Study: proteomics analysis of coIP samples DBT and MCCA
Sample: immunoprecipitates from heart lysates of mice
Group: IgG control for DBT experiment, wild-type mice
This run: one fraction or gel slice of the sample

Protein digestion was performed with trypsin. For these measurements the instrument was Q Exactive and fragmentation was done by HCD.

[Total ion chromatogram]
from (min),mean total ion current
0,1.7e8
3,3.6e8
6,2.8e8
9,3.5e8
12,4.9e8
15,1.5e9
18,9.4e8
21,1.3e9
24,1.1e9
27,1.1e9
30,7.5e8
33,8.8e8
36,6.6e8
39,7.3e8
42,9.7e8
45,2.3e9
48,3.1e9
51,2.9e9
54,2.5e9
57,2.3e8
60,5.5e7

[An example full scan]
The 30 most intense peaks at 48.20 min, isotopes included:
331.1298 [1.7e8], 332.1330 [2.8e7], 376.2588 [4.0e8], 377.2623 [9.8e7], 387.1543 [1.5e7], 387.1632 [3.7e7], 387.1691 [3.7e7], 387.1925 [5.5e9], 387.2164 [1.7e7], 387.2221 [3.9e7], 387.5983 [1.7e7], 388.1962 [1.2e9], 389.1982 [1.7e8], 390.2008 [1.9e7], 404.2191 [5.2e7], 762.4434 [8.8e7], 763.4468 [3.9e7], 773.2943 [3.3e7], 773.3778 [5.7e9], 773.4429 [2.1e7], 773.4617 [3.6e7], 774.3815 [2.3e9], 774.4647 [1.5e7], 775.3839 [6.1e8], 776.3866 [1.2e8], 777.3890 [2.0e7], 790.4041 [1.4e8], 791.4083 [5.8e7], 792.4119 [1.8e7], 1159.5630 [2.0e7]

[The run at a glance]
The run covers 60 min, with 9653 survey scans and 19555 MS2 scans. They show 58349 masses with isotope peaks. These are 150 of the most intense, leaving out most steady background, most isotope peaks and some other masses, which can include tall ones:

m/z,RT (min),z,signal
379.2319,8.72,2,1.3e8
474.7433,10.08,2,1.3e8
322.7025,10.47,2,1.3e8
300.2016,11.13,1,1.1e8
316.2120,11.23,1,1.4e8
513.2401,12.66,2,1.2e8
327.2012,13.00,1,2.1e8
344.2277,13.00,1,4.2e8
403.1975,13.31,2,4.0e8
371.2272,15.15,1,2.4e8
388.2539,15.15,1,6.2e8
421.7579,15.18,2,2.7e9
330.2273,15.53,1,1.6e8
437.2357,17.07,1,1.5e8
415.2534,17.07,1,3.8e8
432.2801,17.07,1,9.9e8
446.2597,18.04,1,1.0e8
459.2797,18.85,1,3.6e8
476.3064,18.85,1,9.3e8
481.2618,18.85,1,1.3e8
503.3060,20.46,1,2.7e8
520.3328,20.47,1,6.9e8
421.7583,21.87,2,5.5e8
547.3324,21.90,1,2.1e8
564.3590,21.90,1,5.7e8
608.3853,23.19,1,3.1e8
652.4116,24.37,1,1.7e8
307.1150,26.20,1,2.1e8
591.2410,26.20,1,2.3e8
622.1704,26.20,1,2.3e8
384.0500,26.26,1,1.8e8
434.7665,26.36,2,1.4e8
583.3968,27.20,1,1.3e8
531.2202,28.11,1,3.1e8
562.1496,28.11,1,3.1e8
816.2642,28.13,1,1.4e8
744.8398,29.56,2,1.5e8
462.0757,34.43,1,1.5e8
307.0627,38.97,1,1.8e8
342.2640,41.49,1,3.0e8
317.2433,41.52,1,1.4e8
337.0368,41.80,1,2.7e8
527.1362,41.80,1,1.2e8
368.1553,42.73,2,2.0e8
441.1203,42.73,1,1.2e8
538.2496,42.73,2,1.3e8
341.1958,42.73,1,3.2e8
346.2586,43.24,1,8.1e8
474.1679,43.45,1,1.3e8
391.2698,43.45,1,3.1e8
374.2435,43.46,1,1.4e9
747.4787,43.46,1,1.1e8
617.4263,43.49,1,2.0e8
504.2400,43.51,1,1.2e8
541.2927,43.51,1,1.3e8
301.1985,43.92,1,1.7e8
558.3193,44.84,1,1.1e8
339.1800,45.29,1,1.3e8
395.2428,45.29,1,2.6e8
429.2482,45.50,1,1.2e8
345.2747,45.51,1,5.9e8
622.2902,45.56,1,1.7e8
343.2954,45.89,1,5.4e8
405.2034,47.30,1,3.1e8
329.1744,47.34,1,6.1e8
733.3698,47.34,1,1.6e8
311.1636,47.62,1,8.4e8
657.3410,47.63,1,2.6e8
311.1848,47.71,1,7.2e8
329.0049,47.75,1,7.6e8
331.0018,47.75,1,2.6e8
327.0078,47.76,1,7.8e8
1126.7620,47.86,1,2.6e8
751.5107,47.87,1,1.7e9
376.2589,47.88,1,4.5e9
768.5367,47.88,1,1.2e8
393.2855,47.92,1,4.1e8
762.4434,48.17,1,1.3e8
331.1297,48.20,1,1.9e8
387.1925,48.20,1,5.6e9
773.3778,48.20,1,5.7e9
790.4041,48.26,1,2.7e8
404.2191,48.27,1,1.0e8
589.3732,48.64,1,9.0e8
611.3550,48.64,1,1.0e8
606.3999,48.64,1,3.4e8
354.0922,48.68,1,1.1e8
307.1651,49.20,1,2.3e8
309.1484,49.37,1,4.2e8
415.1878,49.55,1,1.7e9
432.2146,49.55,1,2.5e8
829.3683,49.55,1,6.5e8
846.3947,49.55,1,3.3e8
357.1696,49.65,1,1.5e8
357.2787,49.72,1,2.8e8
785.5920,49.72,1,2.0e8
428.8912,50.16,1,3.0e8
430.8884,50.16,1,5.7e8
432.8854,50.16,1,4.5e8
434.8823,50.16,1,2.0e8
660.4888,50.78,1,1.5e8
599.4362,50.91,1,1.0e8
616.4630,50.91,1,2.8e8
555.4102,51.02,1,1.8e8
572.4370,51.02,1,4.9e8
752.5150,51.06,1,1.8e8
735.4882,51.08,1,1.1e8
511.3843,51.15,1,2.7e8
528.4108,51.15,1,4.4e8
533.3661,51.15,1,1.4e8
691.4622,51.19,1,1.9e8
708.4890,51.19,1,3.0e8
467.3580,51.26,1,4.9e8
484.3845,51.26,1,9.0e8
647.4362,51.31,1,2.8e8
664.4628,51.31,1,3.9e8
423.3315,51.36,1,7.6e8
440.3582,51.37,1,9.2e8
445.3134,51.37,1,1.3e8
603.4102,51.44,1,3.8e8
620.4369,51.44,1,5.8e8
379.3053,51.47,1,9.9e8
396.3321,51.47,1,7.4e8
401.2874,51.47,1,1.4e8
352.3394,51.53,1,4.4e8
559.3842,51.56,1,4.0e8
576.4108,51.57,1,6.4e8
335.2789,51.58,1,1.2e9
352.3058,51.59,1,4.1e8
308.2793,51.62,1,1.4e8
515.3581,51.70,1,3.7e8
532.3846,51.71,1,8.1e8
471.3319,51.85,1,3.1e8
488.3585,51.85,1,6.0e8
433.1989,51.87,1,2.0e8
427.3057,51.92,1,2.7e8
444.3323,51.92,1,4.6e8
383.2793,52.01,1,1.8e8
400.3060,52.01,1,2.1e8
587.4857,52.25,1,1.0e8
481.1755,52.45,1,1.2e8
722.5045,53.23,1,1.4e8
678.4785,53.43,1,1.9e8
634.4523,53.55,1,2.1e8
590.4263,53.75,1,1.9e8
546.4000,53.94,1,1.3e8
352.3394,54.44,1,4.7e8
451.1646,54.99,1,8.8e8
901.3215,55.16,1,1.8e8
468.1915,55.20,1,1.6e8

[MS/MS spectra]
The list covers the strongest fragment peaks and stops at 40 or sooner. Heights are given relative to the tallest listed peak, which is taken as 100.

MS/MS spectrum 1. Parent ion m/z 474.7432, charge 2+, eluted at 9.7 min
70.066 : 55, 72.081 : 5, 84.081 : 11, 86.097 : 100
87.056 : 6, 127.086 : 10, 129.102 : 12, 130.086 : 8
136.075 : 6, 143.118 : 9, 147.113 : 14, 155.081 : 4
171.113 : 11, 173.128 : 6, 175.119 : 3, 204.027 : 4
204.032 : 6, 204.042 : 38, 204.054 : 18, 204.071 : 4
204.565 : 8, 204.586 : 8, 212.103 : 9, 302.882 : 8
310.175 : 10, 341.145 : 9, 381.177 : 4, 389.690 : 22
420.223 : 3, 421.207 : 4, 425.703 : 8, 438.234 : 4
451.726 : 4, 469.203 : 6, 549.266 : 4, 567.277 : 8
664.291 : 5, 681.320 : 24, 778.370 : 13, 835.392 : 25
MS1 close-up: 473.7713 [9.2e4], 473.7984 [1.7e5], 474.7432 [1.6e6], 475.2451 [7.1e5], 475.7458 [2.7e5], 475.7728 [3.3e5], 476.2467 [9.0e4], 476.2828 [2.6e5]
Candidate peptides: {"LGPNEQYK": "high"}
Interpreted peaks: 86.10 Imm-L/I; 70.07 Imm-P; 835.39 y7; 681.32 y5; 389.69 y6²⁺; 147.11 y1; 778.37 y6; 129.10 y1-H2O; 171.11 b2; 84.08 Imm-K-NH3; 127.09 int GP-CO; 310.18 y2; 341.15 int PNE; 212.10 int PN; 143.12 a2; 130.09 y1-NH3; 567.28 y4; 136.08 Imm-Y; 469.20 int PNEQ; 87.06 Imm-N; 664.29 y5-NH3; 549.27 y4-H2O; 421.21 y3-NH3; 438.23 y3; 381.18 y6-NH3²⁺; 155.08 int GP; 420.22 y3-H2O

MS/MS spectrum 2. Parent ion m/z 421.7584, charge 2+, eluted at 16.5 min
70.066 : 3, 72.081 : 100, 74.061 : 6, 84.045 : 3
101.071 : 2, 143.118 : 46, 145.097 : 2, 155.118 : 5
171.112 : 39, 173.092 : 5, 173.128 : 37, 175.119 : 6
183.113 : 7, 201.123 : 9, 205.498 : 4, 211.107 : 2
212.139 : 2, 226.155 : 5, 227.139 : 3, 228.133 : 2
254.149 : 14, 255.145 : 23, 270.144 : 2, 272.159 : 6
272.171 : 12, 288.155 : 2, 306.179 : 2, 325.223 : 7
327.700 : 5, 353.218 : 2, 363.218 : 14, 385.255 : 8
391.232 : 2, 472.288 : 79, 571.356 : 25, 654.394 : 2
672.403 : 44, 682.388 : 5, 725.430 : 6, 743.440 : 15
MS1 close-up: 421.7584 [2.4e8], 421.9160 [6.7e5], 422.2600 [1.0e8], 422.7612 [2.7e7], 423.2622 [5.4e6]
Candidate peptides: {"VATVSLPR": "high"}
Interpreted peaks: 72.08 Imm-V; 472.29 y4; 143.12 a2; 672.40 y6; 171.11 b2; 173.13 int TV-CO; 255.15 y2-NH3; 743.44 y7; 363.22 y7-H2O²⁺; 254.15 b3-H2O; 272.17 y2; 201.12 int TV; 385.26 y3; 183.11 int TV-H2O; 272.16 b3; 74.06 Imm-T; 175.12 y1; 725.43 y7-H2O; 327.70 y6-H2O²⁺; 173.09 int AT; 70.07 Imm-P; 288.16 int TVS; 145.10 int AT-CO; 353.22 b4-H2O; 270.14 int TVS-H2O; 654.39 y6-H2O; 228.13 y4-NH3²⁺

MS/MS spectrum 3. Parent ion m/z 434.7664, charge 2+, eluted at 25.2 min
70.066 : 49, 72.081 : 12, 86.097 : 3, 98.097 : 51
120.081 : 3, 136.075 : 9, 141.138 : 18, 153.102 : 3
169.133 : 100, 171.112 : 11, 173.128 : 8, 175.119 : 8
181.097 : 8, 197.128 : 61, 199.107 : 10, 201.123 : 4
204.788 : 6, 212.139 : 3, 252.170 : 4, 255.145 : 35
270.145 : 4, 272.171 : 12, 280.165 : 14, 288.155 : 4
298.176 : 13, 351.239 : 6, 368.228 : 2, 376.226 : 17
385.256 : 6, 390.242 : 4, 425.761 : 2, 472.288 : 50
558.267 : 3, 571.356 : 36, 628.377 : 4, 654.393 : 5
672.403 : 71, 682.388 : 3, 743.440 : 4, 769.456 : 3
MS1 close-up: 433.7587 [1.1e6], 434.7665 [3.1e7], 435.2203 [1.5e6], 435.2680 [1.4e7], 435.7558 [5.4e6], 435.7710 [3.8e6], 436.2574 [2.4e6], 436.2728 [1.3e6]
Candidate peptides: {"LSPVISPR": "medium", "LSPVSIPR": "very low"}
Two adjacent residues could be the other way round.
Interpreted peaks for the first candidate: 472.29 y4; 70.07 Imm-P; 571.36 y5; 255.15 y2-NH3; 280.17 b3-H2O; 298.18 b3; 72.08 Imm-V; 272.17 y2; 175.12 y1; 173.13 a2; 201.12 b2; 86.10 Imm-L/I; 425.76 prec-H2O²⁺

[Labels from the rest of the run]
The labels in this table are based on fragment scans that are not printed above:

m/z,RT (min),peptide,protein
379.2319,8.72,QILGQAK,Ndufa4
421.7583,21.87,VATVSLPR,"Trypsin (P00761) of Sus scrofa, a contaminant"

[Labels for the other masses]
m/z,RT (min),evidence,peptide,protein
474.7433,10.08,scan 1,LGPNEQYK,Ndufa4
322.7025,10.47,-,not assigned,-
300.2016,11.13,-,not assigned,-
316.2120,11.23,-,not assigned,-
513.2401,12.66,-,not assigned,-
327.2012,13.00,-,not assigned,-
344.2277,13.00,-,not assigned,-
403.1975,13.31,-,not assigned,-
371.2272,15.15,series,"likely a PEG-type polymer or detergent, one of a series 44.026 Da apart in neutral mass",-
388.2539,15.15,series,"likely a PEG-type polymer or detergent, one of a series 44.026 Da apart in neutral mass",-
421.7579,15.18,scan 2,VATVSLPR,"Trypsin (P00761) of Sus scrofa, a contaminant"
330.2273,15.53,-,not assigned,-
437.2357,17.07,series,"likely a PEG-type polymer or detergent, one of a series 44.026 Da apart in neutral mass",-
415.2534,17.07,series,"likely a PEG-type polymer or detergent, one of a series 44.026 Da apart in neutral mass",-
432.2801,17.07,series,"likely a PEG-type polymer or detergent, one of a series 44.026 Da apart in neutral mass",-
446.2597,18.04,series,"likely a PEG-type polymer or detergent, one of a series 44.026 Da apart in neutral mass",-
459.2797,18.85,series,"likely a PEG-type polymer or detergent, one of a series 44.026 Da apart in neutral mass",-
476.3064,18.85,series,"likely a PEG-type polymer or detergent, one of a series 44.026 Da apart in neutral mass",-
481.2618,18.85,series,"likely a PEG-type polymer or detergent, one of a series 44.026 Da apart in neutral mass",-
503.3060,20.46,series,"likely a PEG-type polymer or detergent, one of a series 44.026 Da apart in neutral mass",-
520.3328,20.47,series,"likely a PEG-type polymer or detergent, one of a series 44.026 Da apart in neutral mass",-
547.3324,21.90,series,"likely a PEG-type polymer or detergent, one of a series 44.026 Da apart in neutral mass",-
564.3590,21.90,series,"likely a PEG-type polymer or detergent, one of a series 44.026 Da apart in neutral mass",-
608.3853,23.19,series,"likely a PEG-type polymer or detergent, one of a series 44.026 Da apart in neutral mass",-
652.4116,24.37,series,"likely a PEG-type polymer or detergent, one of a series 44.026 Da apart in neutral mass",-
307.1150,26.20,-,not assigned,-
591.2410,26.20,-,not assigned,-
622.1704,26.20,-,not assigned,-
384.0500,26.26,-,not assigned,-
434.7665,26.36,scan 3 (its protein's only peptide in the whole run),LSPVISPR (uncertain),"Pde4d, if the peptide is right (rests on one peptide)"
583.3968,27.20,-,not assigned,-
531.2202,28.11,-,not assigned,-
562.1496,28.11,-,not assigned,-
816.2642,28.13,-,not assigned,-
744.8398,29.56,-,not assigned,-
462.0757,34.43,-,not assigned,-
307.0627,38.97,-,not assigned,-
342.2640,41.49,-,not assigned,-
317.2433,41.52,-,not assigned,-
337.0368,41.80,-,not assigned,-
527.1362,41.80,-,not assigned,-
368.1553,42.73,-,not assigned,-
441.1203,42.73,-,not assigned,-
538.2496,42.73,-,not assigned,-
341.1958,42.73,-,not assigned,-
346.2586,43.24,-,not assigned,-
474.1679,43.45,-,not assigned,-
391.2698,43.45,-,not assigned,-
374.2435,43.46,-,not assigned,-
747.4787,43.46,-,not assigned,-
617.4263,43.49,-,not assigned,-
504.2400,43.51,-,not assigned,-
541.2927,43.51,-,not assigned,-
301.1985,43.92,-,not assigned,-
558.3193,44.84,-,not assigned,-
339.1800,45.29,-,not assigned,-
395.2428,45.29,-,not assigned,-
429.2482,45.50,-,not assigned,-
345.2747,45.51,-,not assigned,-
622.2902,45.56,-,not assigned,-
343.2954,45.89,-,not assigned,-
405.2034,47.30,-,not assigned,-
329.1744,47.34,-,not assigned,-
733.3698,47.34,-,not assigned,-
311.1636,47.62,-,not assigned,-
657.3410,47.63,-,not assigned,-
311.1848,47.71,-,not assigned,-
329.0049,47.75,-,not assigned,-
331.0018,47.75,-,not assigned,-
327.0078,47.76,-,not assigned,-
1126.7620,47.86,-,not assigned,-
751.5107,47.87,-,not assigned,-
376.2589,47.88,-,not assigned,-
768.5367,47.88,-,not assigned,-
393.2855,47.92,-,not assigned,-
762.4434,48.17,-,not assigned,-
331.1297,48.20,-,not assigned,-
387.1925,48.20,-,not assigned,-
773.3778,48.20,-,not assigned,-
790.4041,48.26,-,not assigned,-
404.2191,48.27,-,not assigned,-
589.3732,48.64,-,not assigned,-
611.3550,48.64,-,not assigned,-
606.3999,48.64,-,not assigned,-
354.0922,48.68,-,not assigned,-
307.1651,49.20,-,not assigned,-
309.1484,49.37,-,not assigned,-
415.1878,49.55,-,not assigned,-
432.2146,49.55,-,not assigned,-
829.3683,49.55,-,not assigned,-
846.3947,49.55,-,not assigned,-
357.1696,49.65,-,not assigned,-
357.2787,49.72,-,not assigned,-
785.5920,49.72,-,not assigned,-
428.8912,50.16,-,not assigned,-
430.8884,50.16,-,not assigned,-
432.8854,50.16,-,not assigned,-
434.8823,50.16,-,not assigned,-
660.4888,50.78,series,"likely a PEG-type polymer or detergent, one of a series 44.026 Da apart in neutral mass",-
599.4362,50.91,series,"likely a PEG-type polymer or detergent, one of a series 44.026 Da apart in neutral mass",-
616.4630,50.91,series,"likely a PEG-type polymer or detergent, one of a series 44.026 Da apart in neutral mass",-
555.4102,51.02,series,"likely a PEG-type polymer or detergent, one of a series 44.026 Da apart in neutral mass",-
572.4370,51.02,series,"likely a PEG-type polymer or detergent, one of a series 44.026 Da apart in neutral mass",-
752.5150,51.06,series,"likely a PEG-type polymer or detergent, one of a series 44.026 Da apart in neutral mass",-
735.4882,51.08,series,"likely a PEG-type polymer or detergent, one of a series 44.026 Da apart in neutral mass",-
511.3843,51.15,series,"likely a PEG-type polymer or detergent, one of a series 44.026 Da apart in neutral mass",-
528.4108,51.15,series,"likely a PEG-type polymer or detergent, one of a series 44.026 Da apart in neutral mass",-
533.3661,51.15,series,"likely a PEG-type polymer or detergent, one of a series 44.026 Da apart in neutral mass",-
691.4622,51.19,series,"likely a PEG-type polymer or detergent, one of a series 44.026 Da apart in neutral mass",-
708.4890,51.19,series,"likely a PEG-type polymer or detergent, one of a series 44.026 Da apart in neutral mass",-
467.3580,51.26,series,"likely a PEG-type polymer or detergent, one of a series 44.026 Da apart in neutral mass",-
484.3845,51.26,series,"likely a PEG-type polymer or detergent, one of a series 44.026 Da apart in neutral mass",-
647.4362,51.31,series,"likely a PEG-type polymer or detergent, one of a series 44.026 Da apart in neutral mass",-
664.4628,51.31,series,"likely a PEG-type polymer or detergent, one of a series 44.026 Da apart in neutral mass",-
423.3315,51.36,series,"likely a PEG-type polymer or detergent, one of a series 44.026 Da apart in neutral mass",-
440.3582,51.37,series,"likely a PEG-type polymer or detergent, one of a series 44.026 Da apart in neutral mass",-
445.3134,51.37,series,"likely a PEG-type polymer or detergent, one of a series 44.026 Da apart in neutral mass",-
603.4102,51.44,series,"likely a PEG-type polymer or detergent, one of a series 44.026 Da apart in neutral mass",-
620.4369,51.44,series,"likely a PEG-type polymer or detergent, one of a series 44.026 Da apart in neutral mass",-
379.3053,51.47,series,"likely a PEG-type polymer or detergent, one of a series 44.026 Da apart in neutral mass",-
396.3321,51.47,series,"likely a PEG-type polymer or detergent, one of a series 44.026 Da apart in neutral mass",-
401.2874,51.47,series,"likely a PEG-type polymer or detergent, one of a series 44.026 Da apart in neutral mass",-
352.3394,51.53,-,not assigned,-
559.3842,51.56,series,"likely a PEG-type polymer or detergent, one of a series 44.026 Da apart in neutral mass",-
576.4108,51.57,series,"likely a PEG-type polymer or detergent, one of a series 44.026 Da apart in neutral mass",-
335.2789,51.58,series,"likely a PEG-type polymer or detergent, one of a series 44.026 Da apart in neutral mass",-
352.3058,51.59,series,"likely a PEG-type polymer or detergent, one of a series 44.026 Da apart in neutral mass",-
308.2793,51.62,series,"likely a PEG-type polymer or detergent, one of a series 44.026 Da apart in neutral mass",-
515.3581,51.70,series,"likely a PEG-type polymer or detergent, one of a series 44.026 Da apart in neutral mass",-
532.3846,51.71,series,"likely a PEG-type polymer or detergent, one of a series 44.026 Da apart in neutral mass",-
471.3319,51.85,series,"likely a PEG-type polymer or detergent, one of a series 44.026 Da apart in neutral mass",-
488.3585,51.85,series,"likely a PEG-type polymer or detergent, one of a series 44.026 Da apart in neutral mass",-
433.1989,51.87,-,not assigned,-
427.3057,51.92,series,"likely a PEG-type polymer or detergent, one of a series 44.026 Da apart in neutral mass",-
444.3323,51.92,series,"likely a PEG-type polymer or detergent, one of a series 44.026 Da apart in neutral mass",-
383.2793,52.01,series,"likely a PEG-type polymer or detergent, one of a series 44.026 Da apart in neutral mass",-
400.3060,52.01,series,"likely a PEG-type polymer or detergent, one of a series 44.026 Da apart in neutral mass",-
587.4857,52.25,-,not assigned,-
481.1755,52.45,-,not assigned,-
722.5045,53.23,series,"likely a PEG-type polymer or detergent, one of a series 44.026 Da apart in neutral mass",-
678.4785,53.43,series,"likely a PEG-type polymer or detergent, one of a series 44.026 Da apart in neutral mass",-
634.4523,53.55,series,"likely a PEG-type polymer or detergent, one of a series 44.026 Da apart in neutral mass",-
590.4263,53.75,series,"likely a PEG-type polymer or detergent, one of a series 44.026 Da apart in neutral mass",-
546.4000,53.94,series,"likely a PEG-type polymer or detergent, one of a series 44.026 Da apart in neutral mass",-
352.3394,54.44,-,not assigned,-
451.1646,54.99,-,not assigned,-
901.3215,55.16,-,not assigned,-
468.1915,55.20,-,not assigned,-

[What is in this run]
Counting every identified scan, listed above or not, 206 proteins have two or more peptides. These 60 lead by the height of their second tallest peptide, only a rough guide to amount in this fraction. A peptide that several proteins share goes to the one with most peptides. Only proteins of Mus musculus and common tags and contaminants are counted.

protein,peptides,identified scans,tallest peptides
"Cytochrome c oxidase subunit NDUFA4 (Ndufa4, Q62425)",7,86,1.3e8 1.3e8 3.8e7
"Trypsin (P00761, Sus scrofa), a common contaminant",8,117,2.7e9 4.6e7 5.7e6
"Myosin light polypeptide 6 (Myl6, Q60605)",11,108,4.9e7 2.9e7 2.2e7
"Hemoglobin subunit alpha (Hba, P01942)",8,74,5.0e7 2.1e7 2.0e7
"Keratin, type I cytoskeletal 10 (KRT10, P13645, Homo sapiens), a common contaminant",28,147,3.4e7 1.9e7 1.2e7
"Alpha-crystallin B chain (Cryab, P23927)",11,56,2.2e7 1.9e7 1.7e7
"Hemoglobin subunit beta-2 (Hbb-b2, P02089)",14,115,3.1e7 1.8e7 1.0e7
"Histone H2B type 1-C/E/G (H2bc4, Q6ZWY9) (or a close relative)",4,22,2.4e7 1.8e7 1.5e6
"Albumin (ALB, P02769, Bos taurus), a common contaminant",22,78,1.9e7 1.7e7 6.6e6
"Keratin, type II cytoskeletal 1 (KRT1, P04264, Homo sapiens), a common contaminant",29,124,2.0e7 1.6e7 1.1e7
"ATP synthase peripheral stalk subunit OSCP, mitochondrial (Atp5po, Q9DB20)",13,96,1.9e7 1.5e7 1.3e7
"Igk protein (Igk, Q58EU8)",13,38,5.9e7 1.3e7 3.4e6
"ATP synthase peripheral stalk subunit d, mitochondrial (Atp5pd, Q9DCX2)",8,18,2.4e7 1.3e7 2.7e6
"Histone H3.3 (H3-3a, P84244) (or a close relative)",5,26,5.9e7 1.2e7 1.1e7
"Histone H2A type 2-A (Hist2h2aa1, Q6GSS7) (or a close relative)",4,14,1.7e7 1.2e7 4.1e6
"Histone H4 (H4c1, P62806)",8,41,1.3e7 1.1e7 1.1e7
"Mitochondrial pyruvate carrier 1 (Mpc1, P63030)",2,9,1.3e7 1.1e7
"Myoglobin (Mb, P04247)",8,46,1.0e7 9.9e6 3.8e6
"Keratin, type II cytoskeletal 2 epidermal (KRT2, P35908, Homo sapiens), a common contaminant",21,66,1.1e7 8.9e6 4.2e6
"ATP synthase F(0) complex subunit f, mitochondrial (Atp5mf, P56135)",4,11,1.2e7 8.9e6 4.3e6
"Cytochrome b-c1 complex subunit 8 (Uqcrq, Q9CQ69)",5,14,1.4e7 8.6e6 2.9e6
"Myosin regulatory light chain 12B (Myl12b, Q3THE2)",9,86,1.6e7 8.5e6 8.2e6
"Peroxiredoxin-1 (Prdx1, P35700)",10,29,8.1e6 7.7e6 7.0e6
"Fatty acid-binding protein, liver (Fabp1, P12710)",7,32,1.4e7 7.5e6 5.4e6
"ATP synthase peripheral stalk subunit b, mitochondrial (Atp5pb, Q9CQQ7)",9,41,1.4e7 7.4e6 5.2e6
"ADP/ATP translocase 1 (Slc25a4, P48962)",15,35,1.7e7 6.8e6 4.2e6
"2-iminobutanoate/2-iminopropanoate deaminase (Rida, P52760)",6,28,6.2e6 5.7e6 5.5e6
"Fatty acid-binding protein, heart (Fabp3, P11404)",6,16,5.3e6 5.3e6 3.5e6
"Cytochrome c oxidase subunit 2 (Mtco2, P00405)",4,21,9.2e6 5.2e6 4.2e6
"ATP synthase F(1) complex subunit epsilon, mitochondrial (Atp5f1e, P56382)",3,10,8.7e6 5.2e6 1.8e6
"Hemoglobin subunit beta-1 (Hbb-b1, P02088)",5,45,9.8e6 5.1e6 3.7e6
"Keratin, type I cytoskeletal 9 (KRT9, P35527, Homo sapiens), a common contaminant",13,35,7.1e6 4.8e6 3.9e6
"Immunoglobulin G-binding protein G (spg, P06654, Streptococcus sp.), a common contaminant",6,27,1.4e7 4.7e6 2.6e6
"Ras-related protein Rab-1A (Rab1a, P62821)",9,17,8.3e6 4.7e6 4.4e6
"Small ribosomal subunit protein uS17 (Rps11, P62281)",7,10,6.5e6 4.5e6 2.5e6
"Mitochondrial pyruvate carrier 2 (Mpc2, Q9D023)",6,23,5.2e6 4.3e6 2.7e6
"Adenylate kinase isoenzyme 1 (Ak1, Q9R0Y5)",8,17,6.8e6 4.1e6 1.2e6
"Acyl-coenzyme A thioesterase 13 (Acot13, Q9CQR4)",3,14,6.8e6 4.1e6 2.3e6
"Actin, alpha cardiac muscle 1 (Actc1, P68033) (or a close relative)",5,14,2.4e7 3.9e6 1.8e6
"Peroxiredoxin-2 (Prdx2, Q61171)",7,16,1.2e7 3.6e6 2.8e6
"ATP synthase F(0) complex subunit e, mitochondrial (Atp5me, Q06185)",5,20,4.8e6 3.5e6 2.3e6
"Thioredoxin-dependent peroxide reductase, mitochondrial (Prdx3, P20108)",8,23,1.3e7 3.4e6 3.3e6
"10 kDa heat shock protein, mitochondrial (Hspe1, Q64433)",5,10,3.7e6 3.2e6 2.7e6
"Cysteine and glycine-rich protein 3 (Csrp3, P50462)",7,18,7.2e6 3.1e6 2.8e6
"Cytochrome c oxidase subunit 6C (Cox6c, Q9CPQ1)",5,13,8.3e6 3.1e6 2.5e6
"Small ribosomal subunit protein bS16m (Mrps16, Q9CPX7)",3,6,7.0e6 3.1e6 9.3e5
"Cytochrome c oxidase subunit 5B, mitochondrial (Cox5b, P19536)",4,12,8.0e6 2.9e6 1.2e6
"Peroxiredoxin-5, mitochondrial (Prdx5, P99029)",6,17,1.2e7 2.8e6 2.3e6
"Small ribosomal subunit protein uS9 (Rps16, P14131)",5,12,6.2e7 2.8e6 2.4e6
"Myosin regulatory light chain 2, ventricular/cardiac muscle isoform (Myl2, P51667)",8,20,7.5e6 2.7e6 2.5e6
"Nucleoside diphosphate kinase B (Nme2, Q01768)",6,17,3.6e6 2.7e6 1.5e6
"Calmodulin-1 (Calm1, P0DP26) (or a close relative)",2,3,2.7e6 2.7e6
"ATP synthase F(0) complex subunit g, mitochondrial (Atp5mg, Q9CPQ8)",5,22,6.7e6 2.6e6 1.9e6
"ATP synthase F(1) complex subunit delta, mitochondrial (Atp5f1d, Q9D3D9)",2,15,6.8e6 2.6e6
"Immunoglobulin kappa variable 6-13 (Igkv6-13, A0A0G2JGY3)",3,4,4.0e6 2.6e6 2.0e6
"Small ribosomal subunit protein uS15 (Rps13, P62301)",5,5,3.0e6 2.5e6 1.2e6
"Superoxide dismutase [Cu-Zn] (Sod1, P08228)",4,22,4.5e6 2.4e6 1.9e6
"Mitochondrial fission process protein 1 (Mtfp1, Q9CRB8)",5,12,4.6e6 2.3e6 1.3e6
"Small ribosomal subunit protein uS17m (Mrps17, Q9CQE3)",4,4,5.1e6 2.3e6 6.6e5
"Cytochrome b-c1 complex subunit 9 (Uqcr10, Q8R1I1)",3,4,2.5e6 2.3e6 8.5e5